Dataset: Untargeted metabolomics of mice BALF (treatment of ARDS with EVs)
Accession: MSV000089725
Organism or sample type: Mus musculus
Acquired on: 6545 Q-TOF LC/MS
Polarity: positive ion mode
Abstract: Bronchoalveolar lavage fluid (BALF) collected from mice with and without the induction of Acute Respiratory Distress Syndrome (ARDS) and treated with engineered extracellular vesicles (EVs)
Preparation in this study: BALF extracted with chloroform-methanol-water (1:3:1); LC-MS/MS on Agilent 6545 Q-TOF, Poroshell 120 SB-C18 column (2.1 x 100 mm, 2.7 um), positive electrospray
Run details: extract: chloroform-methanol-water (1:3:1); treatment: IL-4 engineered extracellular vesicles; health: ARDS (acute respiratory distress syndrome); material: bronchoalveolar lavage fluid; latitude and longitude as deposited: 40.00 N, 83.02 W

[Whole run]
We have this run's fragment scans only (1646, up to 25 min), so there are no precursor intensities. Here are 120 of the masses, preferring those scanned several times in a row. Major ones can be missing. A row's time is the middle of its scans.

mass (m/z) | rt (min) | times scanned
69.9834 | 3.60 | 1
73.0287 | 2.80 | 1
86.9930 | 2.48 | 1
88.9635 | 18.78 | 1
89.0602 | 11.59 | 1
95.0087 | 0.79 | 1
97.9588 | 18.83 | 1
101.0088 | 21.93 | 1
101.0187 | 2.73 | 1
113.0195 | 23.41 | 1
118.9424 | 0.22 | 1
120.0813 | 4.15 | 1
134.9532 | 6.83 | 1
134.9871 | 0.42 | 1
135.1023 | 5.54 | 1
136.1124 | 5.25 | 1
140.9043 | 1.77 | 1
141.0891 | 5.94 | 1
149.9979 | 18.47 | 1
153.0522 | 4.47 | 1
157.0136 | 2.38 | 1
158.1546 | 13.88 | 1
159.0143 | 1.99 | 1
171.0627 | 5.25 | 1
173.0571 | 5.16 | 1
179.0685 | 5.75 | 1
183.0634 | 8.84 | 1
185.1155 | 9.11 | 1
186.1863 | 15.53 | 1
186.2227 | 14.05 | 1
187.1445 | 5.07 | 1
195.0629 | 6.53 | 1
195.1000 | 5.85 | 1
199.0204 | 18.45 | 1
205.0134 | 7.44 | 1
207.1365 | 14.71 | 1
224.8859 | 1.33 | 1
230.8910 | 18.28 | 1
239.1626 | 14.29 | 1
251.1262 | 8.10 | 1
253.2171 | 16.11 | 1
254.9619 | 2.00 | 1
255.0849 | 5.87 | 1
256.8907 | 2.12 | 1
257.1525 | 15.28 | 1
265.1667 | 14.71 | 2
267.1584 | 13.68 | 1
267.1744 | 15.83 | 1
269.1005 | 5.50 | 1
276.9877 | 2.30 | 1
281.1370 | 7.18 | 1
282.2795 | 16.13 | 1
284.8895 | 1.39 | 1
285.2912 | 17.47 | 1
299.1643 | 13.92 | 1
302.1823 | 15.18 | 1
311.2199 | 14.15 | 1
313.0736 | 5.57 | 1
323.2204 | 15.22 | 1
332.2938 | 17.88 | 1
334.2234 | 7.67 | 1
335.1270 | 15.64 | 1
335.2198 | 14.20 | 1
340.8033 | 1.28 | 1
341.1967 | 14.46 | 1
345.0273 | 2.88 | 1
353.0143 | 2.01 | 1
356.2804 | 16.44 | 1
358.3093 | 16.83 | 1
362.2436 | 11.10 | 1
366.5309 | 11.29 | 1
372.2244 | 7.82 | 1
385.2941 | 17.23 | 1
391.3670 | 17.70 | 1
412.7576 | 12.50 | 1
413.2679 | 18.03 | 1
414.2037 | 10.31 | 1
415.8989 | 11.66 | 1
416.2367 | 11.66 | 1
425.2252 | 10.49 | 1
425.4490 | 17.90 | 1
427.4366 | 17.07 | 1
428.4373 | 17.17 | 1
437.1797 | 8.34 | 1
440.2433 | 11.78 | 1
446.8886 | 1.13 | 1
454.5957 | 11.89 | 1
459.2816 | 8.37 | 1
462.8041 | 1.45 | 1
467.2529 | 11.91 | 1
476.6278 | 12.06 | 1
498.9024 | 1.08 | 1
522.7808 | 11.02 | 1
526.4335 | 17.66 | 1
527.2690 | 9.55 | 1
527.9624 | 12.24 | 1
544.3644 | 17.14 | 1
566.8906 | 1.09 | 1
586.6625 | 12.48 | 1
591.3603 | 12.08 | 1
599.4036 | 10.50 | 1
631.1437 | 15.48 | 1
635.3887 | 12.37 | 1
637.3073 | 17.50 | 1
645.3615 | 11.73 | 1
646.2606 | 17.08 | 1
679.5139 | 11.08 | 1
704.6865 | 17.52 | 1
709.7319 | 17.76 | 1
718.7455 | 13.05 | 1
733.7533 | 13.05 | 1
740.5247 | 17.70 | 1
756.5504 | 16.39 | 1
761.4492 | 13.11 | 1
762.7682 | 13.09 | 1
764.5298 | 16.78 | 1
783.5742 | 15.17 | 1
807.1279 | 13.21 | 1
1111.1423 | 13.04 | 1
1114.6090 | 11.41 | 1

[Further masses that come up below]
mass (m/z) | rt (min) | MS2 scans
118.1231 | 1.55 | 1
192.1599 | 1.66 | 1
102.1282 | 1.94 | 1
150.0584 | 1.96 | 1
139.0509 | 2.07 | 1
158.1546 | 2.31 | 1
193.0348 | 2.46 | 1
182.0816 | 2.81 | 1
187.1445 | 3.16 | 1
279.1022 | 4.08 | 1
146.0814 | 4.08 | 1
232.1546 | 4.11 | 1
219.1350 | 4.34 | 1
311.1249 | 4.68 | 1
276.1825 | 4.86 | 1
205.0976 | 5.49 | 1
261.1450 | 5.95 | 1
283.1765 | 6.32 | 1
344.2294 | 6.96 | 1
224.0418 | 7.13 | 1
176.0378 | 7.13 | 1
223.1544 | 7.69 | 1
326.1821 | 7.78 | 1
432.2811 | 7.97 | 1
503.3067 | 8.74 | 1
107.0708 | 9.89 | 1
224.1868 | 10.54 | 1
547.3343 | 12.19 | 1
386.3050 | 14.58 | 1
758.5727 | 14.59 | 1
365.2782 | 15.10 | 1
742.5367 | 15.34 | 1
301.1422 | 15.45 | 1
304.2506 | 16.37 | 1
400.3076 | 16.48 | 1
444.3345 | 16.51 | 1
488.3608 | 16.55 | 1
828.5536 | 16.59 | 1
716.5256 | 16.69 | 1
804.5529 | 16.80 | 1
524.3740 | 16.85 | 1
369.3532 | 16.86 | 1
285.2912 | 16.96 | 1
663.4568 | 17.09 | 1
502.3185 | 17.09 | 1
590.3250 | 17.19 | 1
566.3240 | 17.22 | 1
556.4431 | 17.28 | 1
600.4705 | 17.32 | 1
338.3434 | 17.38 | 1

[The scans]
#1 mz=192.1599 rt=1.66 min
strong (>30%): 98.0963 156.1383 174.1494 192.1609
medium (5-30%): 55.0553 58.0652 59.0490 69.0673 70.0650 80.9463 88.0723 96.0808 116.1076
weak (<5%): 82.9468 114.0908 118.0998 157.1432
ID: C9H21NO3, [M+H]+: Triisopropanolamine or an isomer (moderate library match). CC(O)CN(CC(C)O)CC(C)O.
Annotated peaks: 59.0490 C3H7O+; 96.0808 C6H10N+; 98.0963 C6H12N+; 114.0908 C6H12NO+; 116.1076 C6H14NO+ (loss of C3H8O2); 156.1383 C9H18NO+ (loss of 2 H2O); 174.1494 C9H20NO2+ (loss of H2O); 192.1609 C9H22NO3+ (precursor)

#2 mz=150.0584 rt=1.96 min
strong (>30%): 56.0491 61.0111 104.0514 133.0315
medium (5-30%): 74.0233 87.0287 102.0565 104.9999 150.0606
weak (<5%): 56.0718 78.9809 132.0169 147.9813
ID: Level 2: Methionine | C5H11NO2S | [M+H]+ | CSCCC(N)C(=O)O. Belongs to Carboxylic acids and derivatives.
Annotated peaks: 56.0491 C3H6N+ (loss of C2H6O2S); 61.0111 C2H5S+ (loss of C3H7NO2); 74.0233 C2H4NO2+ (loss of C3H8S); 133.0315 C5H9O2S+ (loss of NH3)

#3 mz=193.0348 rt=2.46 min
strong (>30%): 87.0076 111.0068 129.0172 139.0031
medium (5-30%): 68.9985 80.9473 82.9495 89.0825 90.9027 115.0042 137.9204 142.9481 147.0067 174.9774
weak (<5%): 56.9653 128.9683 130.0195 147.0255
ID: [M+H]+ of C6H8O7, probably Citric acid, O=C(O)CC(O)(CC(=O)O)C(=O)O. Class: Carboxylic acids and derivatives. A better scan would help confirm this.
Structure candidates for C6H8O7 [M+H]+, most likely first: Citric acid, O=C(O)CC(O)(CC(=O)O)C(=O)O 0.82; other 0.18
Annotated peaks: 87.0076 C3H3O3+; 111.0068 C5H3O3+

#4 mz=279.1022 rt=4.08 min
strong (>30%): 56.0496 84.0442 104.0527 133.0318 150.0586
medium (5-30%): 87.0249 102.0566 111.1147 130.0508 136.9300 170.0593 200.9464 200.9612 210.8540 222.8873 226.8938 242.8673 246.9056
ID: [M+H]+ of C10H18N2O5S; best candidate, uncertain: gamma-Glutamylmethionine, CSCCC(NC(=O)CCC(N)C(=O)O)C(=O)O. Class: Carboxylic acids and derivatives.
Structure candidates for C10H18N2O5S [M+H]+, most likely first: gamma-Glutamylmethionine, CSCCC(NC(=O)CCC(N)C(=O)O)C(=O)O 0.64; other 0.36
Annotated peaks: 56.0496 C3H6N+; 84.0442 C4H6NO+; 104.0527 C4H10NS+; 130.0508 C5H8NO3+; 133.0318 C5H9O2S+; 150.0586 C5H12NO2S+

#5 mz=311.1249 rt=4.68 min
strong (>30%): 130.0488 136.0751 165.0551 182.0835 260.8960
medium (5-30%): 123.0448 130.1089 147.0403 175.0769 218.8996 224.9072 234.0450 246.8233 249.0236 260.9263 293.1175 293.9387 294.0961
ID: [M+H]+ of C14H18N2O6; probably Glutamyltyrosine, NC(CCC(=O)NC(Cc1ccc(O)cc1)C(=O)O)C(=O)O or a near isomer. Class: Carboxylic acids and derivatives.
Structure candidates for C14H18N2O6 [M+H]+, most likely first: Glutamyltyrosine, NC(CCC(=O)NC(Cc1ccc(O)cc1)C(=O)O)C(=O)O 0.43; alpha-Glutamyl-Tyrosine, NC(CCC(=O)O)C(=O)NC(Cc1ccc(O)cc1)C(=O)O 0.07; tyrosylglutamic acid, NC(Cc1ccc(O)cc1)C(=O)NC(CCC(=O)O)C(=O)O 0.04; other 0.46
Annotated peaks: 123.0448 C7H7O2+; 130.0488 C5H8NO3+; 136.0751 C8H10NO+; 147.0403 C4H7N2O4+; 165.0551 C9H9O3+; 182.0835 C12H10N2+•; 294.0961 C14H16NO6+ (loss of NH3)

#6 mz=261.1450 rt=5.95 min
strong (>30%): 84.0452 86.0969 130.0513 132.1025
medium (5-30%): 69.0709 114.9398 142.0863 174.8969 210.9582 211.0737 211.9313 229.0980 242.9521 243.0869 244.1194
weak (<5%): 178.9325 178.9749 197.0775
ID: Tentatively gamma-Glutamylleucine, CC(C)CC(NC(=O)CCC(N)C(=O)O)C(=O)O or a related isomer (C11H20N2O5, [M+H]+). Class: Carboxylic acids and derivatives. A better scan would help confirm this.
Structure candidates for C11H20N2O5 [M+H]+, most likely first: gamma-Glutamylleucine, CC(C)CC(NC(=O)CCC(N)C(=O)O)C(=O)O 0.31; gamma-Glu-Ile, CCC(C)C(NC(=O)CCC(N)C(=O)O)C(=O)O 0.27; 2-[[(4S)-4-amino-4-carboxybutanoyl]amino]hexanoic acid, CCCCC(NC(=O)CCC(N)C(=O)O)C(=O)O 0.03; other 0.39
Annotated peaks: 69.0709 C5H9+; 84.0452 C4H6NO+; 86.0969 C5H12N+; 132.1025 C6H14NO2+; 142.0863 C7H12NO2+; 244.1194 C11H18NO5+ (loss of NH3)

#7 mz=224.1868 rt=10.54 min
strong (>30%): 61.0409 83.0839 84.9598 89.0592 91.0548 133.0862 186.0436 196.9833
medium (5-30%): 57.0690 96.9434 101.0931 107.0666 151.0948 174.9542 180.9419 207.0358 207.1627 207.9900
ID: Tentatively Triethylene glycol monobutyl ether, CCCCOCCOCCOCCO or a related isomer (C10H22O4, [M+NH4]+). Some main peaks are unassigned, so the spectrum may be mixed.

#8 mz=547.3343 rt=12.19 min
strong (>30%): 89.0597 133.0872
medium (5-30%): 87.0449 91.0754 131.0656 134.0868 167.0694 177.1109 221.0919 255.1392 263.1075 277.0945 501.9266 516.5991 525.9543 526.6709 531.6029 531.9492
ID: [M+H]+ of C24H50O13, probably dodecaethylene glycol, OCCOCCOCCOCCOCCOCCOCCOCCOCCOCCOCCOCCO. Class: Organooxygen compounds.
Structure candidates for C24H50O13 [M+H]+, most likely first: dodecaethylene glycol, OCCOCCOCCOCCOCCOCCOCCOCCOCCOCCOCCOCCO 0.83; other 0.17
Annotated peaks: 87.0449 C4H7O2+; 89.0597 C4H9O2+ (piece *CCOCCO); 91.0754 C4H11O2+ (piece *CCOCCO); 167.0694 C9H11O3+; 255.1392 C17H19O2+; 263.1075 C18H15O2+

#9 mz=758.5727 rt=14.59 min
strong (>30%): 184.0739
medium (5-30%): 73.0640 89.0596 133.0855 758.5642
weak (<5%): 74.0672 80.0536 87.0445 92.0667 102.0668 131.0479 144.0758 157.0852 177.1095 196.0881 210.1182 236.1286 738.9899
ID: phosphatidylcholine; PC 34:2; C42H80NO8P; [M+H]+.
Annotated peaks: 73.0640 C4H9O+; 184.0739 C5H15NO4P+; 758.5642 C42H81NO8P+ (precursor)

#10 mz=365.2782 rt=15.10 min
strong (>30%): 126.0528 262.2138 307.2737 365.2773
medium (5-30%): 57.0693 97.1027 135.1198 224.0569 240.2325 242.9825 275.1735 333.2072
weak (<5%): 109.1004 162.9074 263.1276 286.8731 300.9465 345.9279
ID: [M+Na]+ of C19H38N2O3; probably Lauramidopropyl betaine, CCCCCCCCCCCC(=O)NCCC[N+](C)(C)CC(=O)[O-] or a near isomer. Class: Carboxylic acids and derivatives.
Annotated peaks: 57.0693 C4H9+; 109.1004 C8H13+; 126.0528 C4H9NNaO2+; 240.2325 C15H30NO+; 262.2138 C15H29NNaO+; 365.2773 C19H38N2NaO3+ (precursor)

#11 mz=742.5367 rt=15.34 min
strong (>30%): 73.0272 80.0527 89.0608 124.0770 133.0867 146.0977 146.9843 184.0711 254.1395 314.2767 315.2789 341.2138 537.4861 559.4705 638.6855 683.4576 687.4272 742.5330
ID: Likely the lipid PC 31:0 (C39H78NO8P, [M+Na]+). This ion alone may not settle the call.
Annotated peaks: 146.9843 C4H4O4P+; 254.1395 C13H20NO4+; 742.5330 C39H78NNaO8P+ (precursor)

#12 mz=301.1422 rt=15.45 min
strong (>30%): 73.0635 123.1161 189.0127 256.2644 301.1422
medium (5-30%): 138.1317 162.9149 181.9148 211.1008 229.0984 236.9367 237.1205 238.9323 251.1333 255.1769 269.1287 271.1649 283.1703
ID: [M+Na]+ of C16H22O4; best candidate, uncertain: MEHP, CCCCC(CC)COC(=O)c1ccccc1C(=O)O.

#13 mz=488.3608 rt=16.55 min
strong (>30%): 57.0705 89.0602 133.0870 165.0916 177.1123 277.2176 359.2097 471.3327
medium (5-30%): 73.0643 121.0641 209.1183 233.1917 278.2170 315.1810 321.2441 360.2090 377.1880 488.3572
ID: [M+NH4]+ of C26H46O7, probably CC(C)(C)CC(C)(C)c1ccc(OCCOCCOCCOCCOCCOCCO)cc1.
Structure candidates for C26H46O7 [M+NH4]+, most likely first: CC(C)(C)CC(C)(C)c1ccc(OCCOCCOCCOCCOCCOCCO)cc1 0.77; other 0.23
Annotated peaks: 57.0705 C4H9+ (piece *C(C)(C)C); 73.0643 C4H9O+; 121.0641 C8H9O+; 165.0916 C10H13O2+; 209.1183 C12H17O3+; 315.1810 C16H27O6+; 471.3327 C26H47O7+ (loss of NH3); 488.3572 C26H50NO7+ (precursor)

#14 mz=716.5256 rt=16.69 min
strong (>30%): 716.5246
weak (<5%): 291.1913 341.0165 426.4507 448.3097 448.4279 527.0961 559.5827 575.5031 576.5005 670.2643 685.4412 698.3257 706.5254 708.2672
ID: Lipid: PE 34:2 (C39H74NO8P, [M+H]+). Only the total of carbons and double bonds is known.
Annotated peaks: 575.5031 C37H67O4+; 576.5005 C36H66NO4+; 716.5246 C39H75NO8P+ (precursor)

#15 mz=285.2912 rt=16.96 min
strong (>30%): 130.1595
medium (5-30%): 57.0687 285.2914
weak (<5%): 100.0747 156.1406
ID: [M+H]+ of C17H36N2O, probably 1,1,3,3-Tetrabutylurea, CCCCN(CCCC)C(O)=[N+](CCCC)CCCC.
Structure candidates for C17H37N2O [M+H]+, most likely first: 1,1,3,3-Tetrabutylurea, CCCCN(CCCC)C(O)=[N+](CCCC)CCCC 0.72; other 0.28
Annotated peaks: 130.1595 C8H20N+ (piece *N(CCCC)CCCC); 285.2914 C17H37N2O+ (precursor)

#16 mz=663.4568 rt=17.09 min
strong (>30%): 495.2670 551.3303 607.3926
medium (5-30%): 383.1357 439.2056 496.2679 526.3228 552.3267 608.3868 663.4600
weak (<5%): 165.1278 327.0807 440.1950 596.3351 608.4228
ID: [M+H]+, C42H63O4P, CC(C)(C)c1ccc(OP(=O)(Oc2ccc(C(C)(C)C)cc2C(C)(C)C)Oc2ccc(C(C)(C)C)cc2C(C)(C)C)c(C(C)(C)C)c1, Tris(2,4-di-tert-butylphenyl)phosphate [level 2].
Annotated peaks: 439.2056 C26H32O4P+; 495.2670 C30H40O4P+; 551.3303 C34H48O4P+; 607.3926 C38H56O4P+ (loss of C4H8); 663.4600 C42H64O4P+ (precursor)

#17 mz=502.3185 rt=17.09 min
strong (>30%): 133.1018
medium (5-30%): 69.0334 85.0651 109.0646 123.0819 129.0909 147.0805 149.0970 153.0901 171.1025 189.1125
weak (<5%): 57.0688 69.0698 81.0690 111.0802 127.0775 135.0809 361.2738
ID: C29H40O6, [M+NH4]+: OC(CO)C1OC(c2ccc(CCC)cc2)OC2C(CCC)OC(c3ccc(CCC)cc3)OC12 or an isomer (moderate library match).
Annotated peaks: 85.0651 C5H9O+; 109.0646 C7H9O+; 133.1018 C10H13+; 147.0805 C10H11O+; 149.0970 C10H13O+; 153.0901 C9H13O2+; 171.1025 C9H15O3+; 189.1125 C9H17O4+

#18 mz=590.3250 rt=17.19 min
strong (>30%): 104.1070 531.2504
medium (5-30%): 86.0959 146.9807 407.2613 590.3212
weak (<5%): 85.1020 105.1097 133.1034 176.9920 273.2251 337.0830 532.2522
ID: Tentatively the lipid LPC 22:6 (C30H50NO7P, [M+Na]+).
Annotated peaks: 86.0959 C5H12N+; 104.1070 C5H14NO+; 146.9807 C2H5NaO4P+; 531.2504 C27H41NaO7P+ (loss of C3H9N); 590.3212 C30H50NNaO7P+ (precursor)

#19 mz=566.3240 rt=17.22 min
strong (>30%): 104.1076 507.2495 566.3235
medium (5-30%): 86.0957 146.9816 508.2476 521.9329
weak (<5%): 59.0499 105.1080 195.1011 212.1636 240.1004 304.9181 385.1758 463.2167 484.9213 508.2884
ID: Likely the lipid LPC 20:4 (C28H50NO7P, [M+Na]+).
Annotated peaks: 86.0957 C5H12N+; 104.1076 C5H14NO+; 146.9816 C2H5NaO4P+; 507.2495 C25H41NaO7P+ (loss of C3H9N); 566.3235 C28H50NNaO7P+ (precursor)

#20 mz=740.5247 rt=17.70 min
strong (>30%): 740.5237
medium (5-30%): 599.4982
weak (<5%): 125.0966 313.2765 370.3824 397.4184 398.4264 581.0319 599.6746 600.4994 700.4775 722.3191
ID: Fragments are those of a phosphatidylethanolamine. Mass fits PE 36:4, C41H74NO8P, as [M+H]+.
Annotated peaks: 125.0966 C8H13O+; 740.5237 C41H75NO8P+ (precursor)

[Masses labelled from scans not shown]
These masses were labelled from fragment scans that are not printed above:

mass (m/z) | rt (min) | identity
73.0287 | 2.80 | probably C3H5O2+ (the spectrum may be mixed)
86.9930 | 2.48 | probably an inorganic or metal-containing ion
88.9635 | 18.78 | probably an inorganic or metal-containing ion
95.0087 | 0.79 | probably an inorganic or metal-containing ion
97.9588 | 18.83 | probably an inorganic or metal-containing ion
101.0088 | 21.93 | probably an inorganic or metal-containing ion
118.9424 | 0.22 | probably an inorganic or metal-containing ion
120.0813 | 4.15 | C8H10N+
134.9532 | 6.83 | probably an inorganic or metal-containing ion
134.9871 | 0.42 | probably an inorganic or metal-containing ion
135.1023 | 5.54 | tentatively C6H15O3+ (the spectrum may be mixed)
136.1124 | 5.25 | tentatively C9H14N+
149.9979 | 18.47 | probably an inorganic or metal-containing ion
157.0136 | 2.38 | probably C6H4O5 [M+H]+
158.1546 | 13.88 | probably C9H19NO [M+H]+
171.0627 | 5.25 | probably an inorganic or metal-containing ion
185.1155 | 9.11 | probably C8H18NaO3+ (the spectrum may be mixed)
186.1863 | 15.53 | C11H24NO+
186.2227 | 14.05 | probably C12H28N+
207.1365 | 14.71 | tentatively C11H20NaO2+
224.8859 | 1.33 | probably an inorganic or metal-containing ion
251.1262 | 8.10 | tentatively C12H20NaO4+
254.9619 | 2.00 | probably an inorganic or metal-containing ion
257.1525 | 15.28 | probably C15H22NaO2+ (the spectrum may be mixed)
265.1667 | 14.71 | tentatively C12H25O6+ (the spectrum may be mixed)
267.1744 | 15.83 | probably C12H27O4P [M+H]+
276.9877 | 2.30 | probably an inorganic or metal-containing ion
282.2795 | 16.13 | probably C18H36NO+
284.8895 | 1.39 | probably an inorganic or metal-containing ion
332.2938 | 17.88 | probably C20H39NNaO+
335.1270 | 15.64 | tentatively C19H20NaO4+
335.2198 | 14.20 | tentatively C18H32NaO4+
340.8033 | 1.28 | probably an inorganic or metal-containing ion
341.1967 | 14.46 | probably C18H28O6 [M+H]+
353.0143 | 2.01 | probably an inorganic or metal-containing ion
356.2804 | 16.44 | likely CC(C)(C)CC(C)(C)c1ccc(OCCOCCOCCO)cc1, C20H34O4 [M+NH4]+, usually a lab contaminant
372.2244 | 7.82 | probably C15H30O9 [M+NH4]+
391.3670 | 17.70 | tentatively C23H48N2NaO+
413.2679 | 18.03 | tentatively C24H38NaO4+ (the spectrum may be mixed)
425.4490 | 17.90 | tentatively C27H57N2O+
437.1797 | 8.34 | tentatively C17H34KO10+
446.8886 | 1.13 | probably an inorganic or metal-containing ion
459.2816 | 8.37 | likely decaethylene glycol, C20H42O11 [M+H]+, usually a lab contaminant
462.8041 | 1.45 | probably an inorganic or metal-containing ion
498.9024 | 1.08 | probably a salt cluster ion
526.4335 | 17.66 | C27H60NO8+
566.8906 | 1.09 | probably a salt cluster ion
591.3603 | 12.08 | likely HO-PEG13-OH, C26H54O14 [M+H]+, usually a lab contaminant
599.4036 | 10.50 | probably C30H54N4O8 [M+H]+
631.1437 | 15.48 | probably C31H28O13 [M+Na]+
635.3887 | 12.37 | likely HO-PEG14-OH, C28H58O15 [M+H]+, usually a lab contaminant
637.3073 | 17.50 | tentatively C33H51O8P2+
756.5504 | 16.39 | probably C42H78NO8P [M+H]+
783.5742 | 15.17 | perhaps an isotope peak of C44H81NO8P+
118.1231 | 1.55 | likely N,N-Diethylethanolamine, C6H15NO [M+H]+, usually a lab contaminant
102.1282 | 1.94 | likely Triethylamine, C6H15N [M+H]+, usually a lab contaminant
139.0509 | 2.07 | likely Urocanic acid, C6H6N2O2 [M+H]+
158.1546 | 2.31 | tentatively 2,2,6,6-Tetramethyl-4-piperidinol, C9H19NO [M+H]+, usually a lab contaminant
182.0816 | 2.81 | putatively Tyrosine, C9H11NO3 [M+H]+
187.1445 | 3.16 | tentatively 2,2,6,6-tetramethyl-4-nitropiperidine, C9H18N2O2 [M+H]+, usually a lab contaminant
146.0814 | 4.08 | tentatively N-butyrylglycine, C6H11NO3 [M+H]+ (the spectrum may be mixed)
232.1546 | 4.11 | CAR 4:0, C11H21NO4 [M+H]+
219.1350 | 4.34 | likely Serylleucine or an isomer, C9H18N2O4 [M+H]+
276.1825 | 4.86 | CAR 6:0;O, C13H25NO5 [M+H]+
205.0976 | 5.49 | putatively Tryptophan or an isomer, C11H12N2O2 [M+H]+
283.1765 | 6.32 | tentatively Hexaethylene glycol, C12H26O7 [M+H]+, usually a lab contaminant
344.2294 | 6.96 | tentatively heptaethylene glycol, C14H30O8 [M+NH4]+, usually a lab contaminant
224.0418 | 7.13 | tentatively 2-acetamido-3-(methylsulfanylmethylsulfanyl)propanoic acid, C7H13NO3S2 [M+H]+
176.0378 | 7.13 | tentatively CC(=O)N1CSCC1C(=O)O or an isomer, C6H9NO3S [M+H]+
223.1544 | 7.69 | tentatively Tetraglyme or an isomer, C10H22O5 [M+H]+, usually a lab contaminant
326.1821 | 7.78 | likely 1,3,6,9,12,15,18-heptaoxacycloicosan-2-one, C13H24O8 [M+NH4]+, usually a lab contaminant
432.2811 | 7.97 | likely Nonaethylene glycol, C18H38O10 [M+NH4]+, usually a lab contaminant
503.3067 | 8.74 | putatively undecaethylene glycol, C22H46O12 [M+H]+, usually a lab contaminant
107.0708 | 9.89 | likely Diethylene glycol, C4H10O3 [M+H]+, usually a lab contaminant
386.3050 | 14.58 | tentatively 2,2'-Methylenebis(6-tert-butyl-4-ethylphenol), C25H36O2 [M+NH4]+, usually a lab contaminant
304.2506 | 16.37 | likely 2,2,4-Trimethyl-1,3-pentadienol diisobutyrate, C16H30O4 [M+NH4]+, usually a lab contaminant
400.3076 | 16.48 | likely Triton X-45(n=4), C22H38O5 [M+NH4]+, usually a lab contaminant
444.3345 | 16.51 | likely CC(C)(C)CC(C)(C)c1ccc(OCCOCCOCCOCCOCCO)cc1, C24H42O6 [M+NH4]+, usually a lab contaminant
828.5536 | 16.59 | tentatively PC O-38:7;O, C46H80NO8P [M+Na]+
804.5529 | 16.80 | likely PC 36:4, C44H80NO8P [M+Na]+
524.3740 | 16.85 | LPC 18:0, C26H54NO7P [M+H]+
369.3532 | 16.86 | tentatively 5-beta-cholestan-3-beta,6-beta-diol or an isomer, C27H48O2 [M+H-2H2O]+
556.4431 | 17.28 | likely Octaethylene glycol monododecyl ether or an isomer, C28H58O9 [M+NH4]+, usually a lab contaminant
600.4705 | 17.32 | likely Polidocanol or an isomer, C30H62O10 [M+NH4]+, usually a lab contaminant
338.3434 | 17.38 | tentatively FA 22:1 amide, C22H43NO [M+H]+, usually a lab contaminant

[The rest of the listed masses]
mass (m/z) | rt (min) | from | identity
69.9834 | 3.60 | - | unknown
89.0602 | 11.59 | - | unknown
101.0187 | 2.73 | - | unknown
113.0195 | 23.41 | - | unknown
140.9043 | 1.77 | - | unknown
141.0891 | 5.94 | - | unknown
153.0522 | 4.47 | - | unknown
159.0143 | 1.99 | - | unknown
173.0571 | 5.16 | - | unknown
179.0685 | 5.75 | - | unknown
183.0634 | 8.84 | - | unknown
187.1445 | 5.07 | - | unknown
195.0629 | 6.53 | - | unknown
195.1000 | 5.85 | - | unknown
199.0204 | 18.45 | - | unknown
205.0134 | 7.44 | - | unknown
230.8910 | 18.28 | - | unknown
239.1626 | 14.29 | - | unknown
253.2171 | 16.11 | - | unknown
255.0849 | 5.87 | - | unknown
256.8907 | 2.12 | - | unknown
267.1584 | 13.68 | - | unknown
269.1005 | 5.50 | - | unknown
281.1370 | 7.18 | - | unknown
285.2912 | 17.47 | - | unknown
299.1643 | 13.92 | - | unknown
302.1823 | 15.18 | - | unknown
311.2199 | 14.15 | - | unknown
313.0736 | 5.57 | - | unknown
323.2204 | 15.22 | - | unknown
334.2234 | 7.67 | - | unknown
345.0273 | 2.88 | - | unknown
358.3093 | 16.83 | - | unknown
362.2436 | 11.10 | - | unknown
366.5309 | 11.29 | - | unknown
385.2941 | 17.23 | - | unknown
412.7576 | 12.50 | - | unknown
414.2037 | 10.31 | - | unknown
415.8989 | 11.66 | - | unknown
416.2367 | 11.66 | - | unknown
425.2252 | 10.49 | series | probably a PEG-type polymer or detergent, one of a series with steps of C2H4O
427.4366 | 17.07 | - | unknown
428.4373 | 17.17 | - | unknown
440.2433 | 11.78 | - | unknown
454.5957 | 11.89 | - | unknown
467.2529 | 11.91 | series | probably a PEG-type polymer or detergent, one of a series with steps of C2H4O
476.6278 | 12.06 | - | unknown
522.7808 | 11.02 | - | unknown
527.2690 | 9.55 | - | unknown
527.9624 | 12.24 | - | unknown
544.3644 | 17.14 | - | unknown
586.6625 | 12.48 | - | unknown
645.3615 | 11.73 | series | probably a PEG-type polymer or detergent, one of a series with steps of C2H4O
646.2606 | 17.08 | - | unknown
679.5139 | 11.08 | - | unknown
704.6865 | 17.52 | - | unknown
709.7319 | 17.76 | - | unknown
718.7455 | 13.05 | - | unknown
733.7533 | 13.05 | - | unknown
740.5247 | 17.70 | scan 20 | PE 36:4, C41H74NO8P [M+H]+
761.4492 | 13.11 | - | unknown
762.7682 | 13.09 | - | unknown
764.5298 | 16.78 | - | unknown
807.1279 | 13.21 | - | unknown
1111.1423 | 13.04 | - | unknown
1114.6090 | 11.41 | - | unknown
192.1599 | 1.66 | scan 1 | tentatively Triisopropanolamine or an isomer, C9H21NO3 [M+H]+, usually a lab contaminant
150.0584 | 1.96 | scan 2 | putatively Methionine, C5H11NO2S [M+H]+
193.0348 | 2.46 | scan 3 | likely Citric acid, C6H8O7 [M+H]+
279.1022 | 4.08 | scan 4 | tentatively gamma-Glutamylmethionine, C10H18N2O5S [M+H]+
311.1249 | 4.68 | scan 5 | likely Glutamyltyrosine or an isomer, C14H18N2O6 [M+H]+
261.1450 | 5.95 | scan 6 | tentatively gamma-Glutamylleucine or an isomer, C11H20N2O5 [M+H]+
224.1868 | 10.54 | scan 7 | tentatively Triethylene glycol monobutyl ether or an isomer, C10H22O4 [M+NH4]+ (the spectrum may be mixed), usually a lab contaminant
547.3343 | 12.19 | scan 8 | likely dodecaethylene glycol, C24H50O13 [M+H]+, usually a lab contaminant
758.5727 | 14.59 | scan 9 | PC 34:2, C42H80NO8P [M+H]+
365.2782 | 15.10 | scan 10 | likely Lauramidopropyl betaine or an isomer, C19H38N2O3 [M+Na]+, usually a lab contaminant
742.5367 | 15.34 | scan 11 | likely PC 31:0, C39H78NO8P [M+Na]+
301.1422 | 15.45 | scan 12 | tentatively MEHP, C16H22O4 [M+Na]+, usually a lab contaminant
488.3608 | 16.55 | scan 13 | likely CC(C)(C)CC(C)(C)c1ccc(OCCOCCOCCOCCOCCOCCO)cc1, C26H46O7 [M+NH4]+, usually a lab contaminant
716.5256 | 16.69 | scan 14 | PE 34:2, C39H74NO8P [M+H]+
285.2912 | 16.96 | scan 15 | likely 1,1,3,3-Tetrabutylurea, C17H36N2O [M+H]+, usually a lab contaminant
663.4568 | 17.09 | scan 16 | putatively Tris(2,4-di-tert-butylphenyl)phosphate, C42H63O4P [M+H]+, usually a lab contaminant
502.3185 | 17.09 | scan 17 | tentatively CCCc1ccc(C2OC(C(O)CO)C3OC(c4ccc(CCC)cc4)OC(CCC)C3O2)cc1 or an isomer, C29H40O6 [M+NH4]+
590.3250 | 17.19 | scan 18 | tentatively LPC 22:6, C30H50NO7P [M+Na]+
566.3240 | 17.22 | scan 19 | likely LPC 20:4, C28H50NO7P [M+Na]+

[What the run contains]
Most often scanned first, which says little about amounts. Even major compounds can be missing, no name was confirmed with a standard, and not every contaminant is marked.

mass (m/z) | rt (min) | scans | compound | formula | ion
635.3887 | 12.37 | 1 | likely HO-PEG14-OH, usually a lab contaminant | C28H58O15 | [M+H]+
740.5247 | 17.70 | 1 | PE 36:4 | C41H74NO8P | [M+H]+
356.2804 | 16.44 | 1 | likely CC(C)(C)CC(C)(C)c1ccc(OCCOCCOCCO)cc1, usually a lab contaminant | C20H34O4 | [M+NH4]+
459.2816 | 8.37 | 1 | likely decaethylene glycol, usually a lab contaminant | C20H42O11 | [M+H]+
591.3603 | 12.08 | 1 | likely HO-PEG13-OH, usually a lab contaminant | C26H54O14 | [M+H]+
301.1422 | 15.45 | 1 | tentatively MEHP, usually a lab contaminant | C16H22O4 | [M+Na]+
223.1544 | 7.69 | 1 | tentatively Tetraglyme or an isomer, usually a lab contaminant | C10H22O5 | [M+H]+
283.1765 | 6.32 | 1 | tentatively Hexaethylene glycol, usually a lab contaminant | C12H26O7 | [M+H]+
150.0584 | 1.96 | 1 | putatively Methionine | C5H11NO2S | [M+H]+
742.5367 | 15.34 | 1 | likely PC 31:0 | C39H78NO8P | [M+Na]+
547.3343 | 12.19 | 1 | likely dodecaethylene glycol, usually a lab contaminant | C24H50O13 | [M+H]+
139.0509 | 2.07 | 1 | likely Urocanic acid | C6H6N2O2 | [M+H]+
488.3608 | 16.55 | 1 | likely CC(C)(C)CC(C)(C)c1ccc(OCCOCCOCCOCCOCCOCCO)cc1, usually a lab contaminant | C26H46O7 | [M+NH4]+
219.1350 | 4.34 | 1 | likely Serylleucine or an isomer | C9H18N2O4 | [M+H]+
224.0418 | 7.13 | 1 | tentatively 2-acetamido-3-(methylsulfanylmethylsulfanyl)propanoic acid | C7H13NO3S2 | [M+H]+
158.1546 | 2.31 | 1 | tentatively 2,2,6,6-Tetramethyl-4-piperidinol, usually a lab contaminant | C9H19NO | [M+H]+
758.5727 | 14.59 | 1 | PC 34:2 | C42H80NO8P | [M+H]+
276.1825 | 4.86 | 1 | CAR 6:0;O | C13H25NO5 | [M+H]+
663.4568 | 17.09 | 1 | putatively Tris(2,4-di-tert-butylphenyl)phosphate, usually a lab contaminant | C42H63O4P | [M+H]+
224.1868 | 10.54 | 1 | tentatively Triethylene glycol monobutyl ether or an isomer (the spectrum may be mixed), usually a lab contaminant | C10H22O4 | [M+NH4]+
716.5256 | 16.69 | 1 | PE 34:2 | C39H74NO8P | [M+H]+
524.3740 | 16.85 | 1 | LPC 18:0 | C26H54NO7P | [M+H]+
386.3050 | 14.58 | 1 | tentatively 2,2'-Methylenebis(6-tert-butyl-4-ethylphenol), usually a lab contaminant | C25H36O2 | [M+NH4]+
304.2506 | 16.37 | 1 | likely 2,2,4-Trimethyl-1,3-pentadienol diisobutyrate, usually a lab contaminant | C16H30O4 | [M+NH4]+
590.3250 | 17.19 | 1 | tentatively LPC 22:6 | C30H50NO7P | [M+Na]+
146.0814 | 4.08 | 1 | tentatively N-butyrylglycine (the spectrum may be mixed) | C6H11NO3 | [M+H]+
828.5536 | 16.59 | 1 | tentatively PC O-38:7;O | C46H80NO8P | [M+Na]+
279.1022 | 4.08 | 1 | tentatively gamma-Glutamylmethionine | C10H18N2O5S | [M+H]+
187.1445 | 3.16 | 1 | tentatively 2,2,6,6-tetramethyl-4-nitropiperidine, usually a lab contaminant | C9H18N2O2 | [M+H]+
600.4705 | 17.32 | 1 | likely Polidocanol or an isomer, usually a lab contaminant | C30H62O10 | [M+NH4]+
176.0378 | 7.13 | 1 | tentatively CC(=O)N1CSCC1C(=O)O or an isomer | C6H9NO3S | [M+H]+
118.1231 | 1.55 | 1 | likely N,N-Diethylethanolamine, usually a lab contaminant | C6H15NO | [M+H]+
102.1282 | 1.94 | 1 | likely Triethylamine, usually a lab contaminant | C6H15N | [M+H]+
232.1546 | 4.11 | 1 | CAR 4:0 | C11H21NO4 | [M+H]+
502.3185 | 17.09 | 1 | tentatively CCCc1ccc(C2OC(C(O)CO)C3OC(c4ccc(CCC)cc4)OC(CCC)C3O2)cc1 or an isomer | C29H40O6 | [M+NH4]+
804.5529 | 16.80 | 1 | likely PC 36:4 | C44H80NO8P | [M+Na]+
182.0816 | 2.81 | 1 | putatively Tyrosine | C9H11NO3 | [M+H]+
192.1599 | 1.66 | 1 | tentatively Triisopropanolamine or an isomer, usually a lab contaminant | C9H21NO3 | [M+H]+
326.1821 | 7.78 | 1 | likely 1,3,6,9,12,15,18-heptaoxacycloicosan-2-one, usually a lab contaminant | C13H24O8 | [M+NH4]+
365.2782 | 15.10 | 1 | likely Lauramidopropyl betaine or an isomer, usually a lab contaminant | C19H38N2O3 | [M+Na]+
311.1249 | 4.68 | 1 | likely Glutamyltyrosine or an isomer | C14H18N2O6 | [M+H]+
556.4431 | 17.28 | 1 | likely Octaethylene glycol monododecyl ether or an isomer, usually a lab contaminant | C28H58O9 | [M+NH4]+
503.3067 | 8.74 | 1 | putatively undecaethylene glycol, usually a lab contaminant | C22H46O12 | [M+H]+
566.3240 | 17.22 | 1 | likely LPC 20:4 | C28H50NO7P | [M+Na]+
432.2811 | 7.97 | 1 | likely Nonaethylene glycol, usually a lab contaminant | C18H38O10 | [M+NH4]+
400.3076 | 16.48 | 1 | likely Triton X-45(n=4), usually a lab contaminant | C22H38O5 | [M+NH4]+
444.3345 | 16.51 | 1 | likely CC(C)(C)CC(C)(C)c1ccc(OCCOCCOCCOCCOCCO)cc1, usually a lab contaminant | C24H42O6 | [M+NH4]+
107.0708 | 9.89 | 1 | likely Diethylene glycol, usually a lab contaminant | C4H10O3 | [M+H]+
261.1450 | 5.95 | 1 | tentatively gamma-Glutamylleucine or an isomer | C11H20N2O5 | [M+H]+
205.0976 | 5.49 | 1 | putatively Tryptophan or an isomer | C11H12N2O2 | [M+H]+
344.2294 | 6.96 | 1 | tentatively heptaethylene glycol, usually a lab contaminant | C14H30O8 | [M+NH4]+
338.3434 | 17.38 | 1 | tentatively FA 22:1 amide, usually a lab contaminant | C22H43NO | [M+H]+
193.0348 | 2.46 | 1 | likely Citric acid | C6H8O7 | [M+H]+
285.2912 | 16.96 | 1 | likely 1,1,3,3-Tetrabutylurea, usually a lab contaminant | C17H36N2O | [M+H]+
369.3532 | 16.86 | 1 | tentatively 5-beta-cholestan-3-beta,6-beta-diol or an isomer | C27H48O2 | [M+H-2H2O]+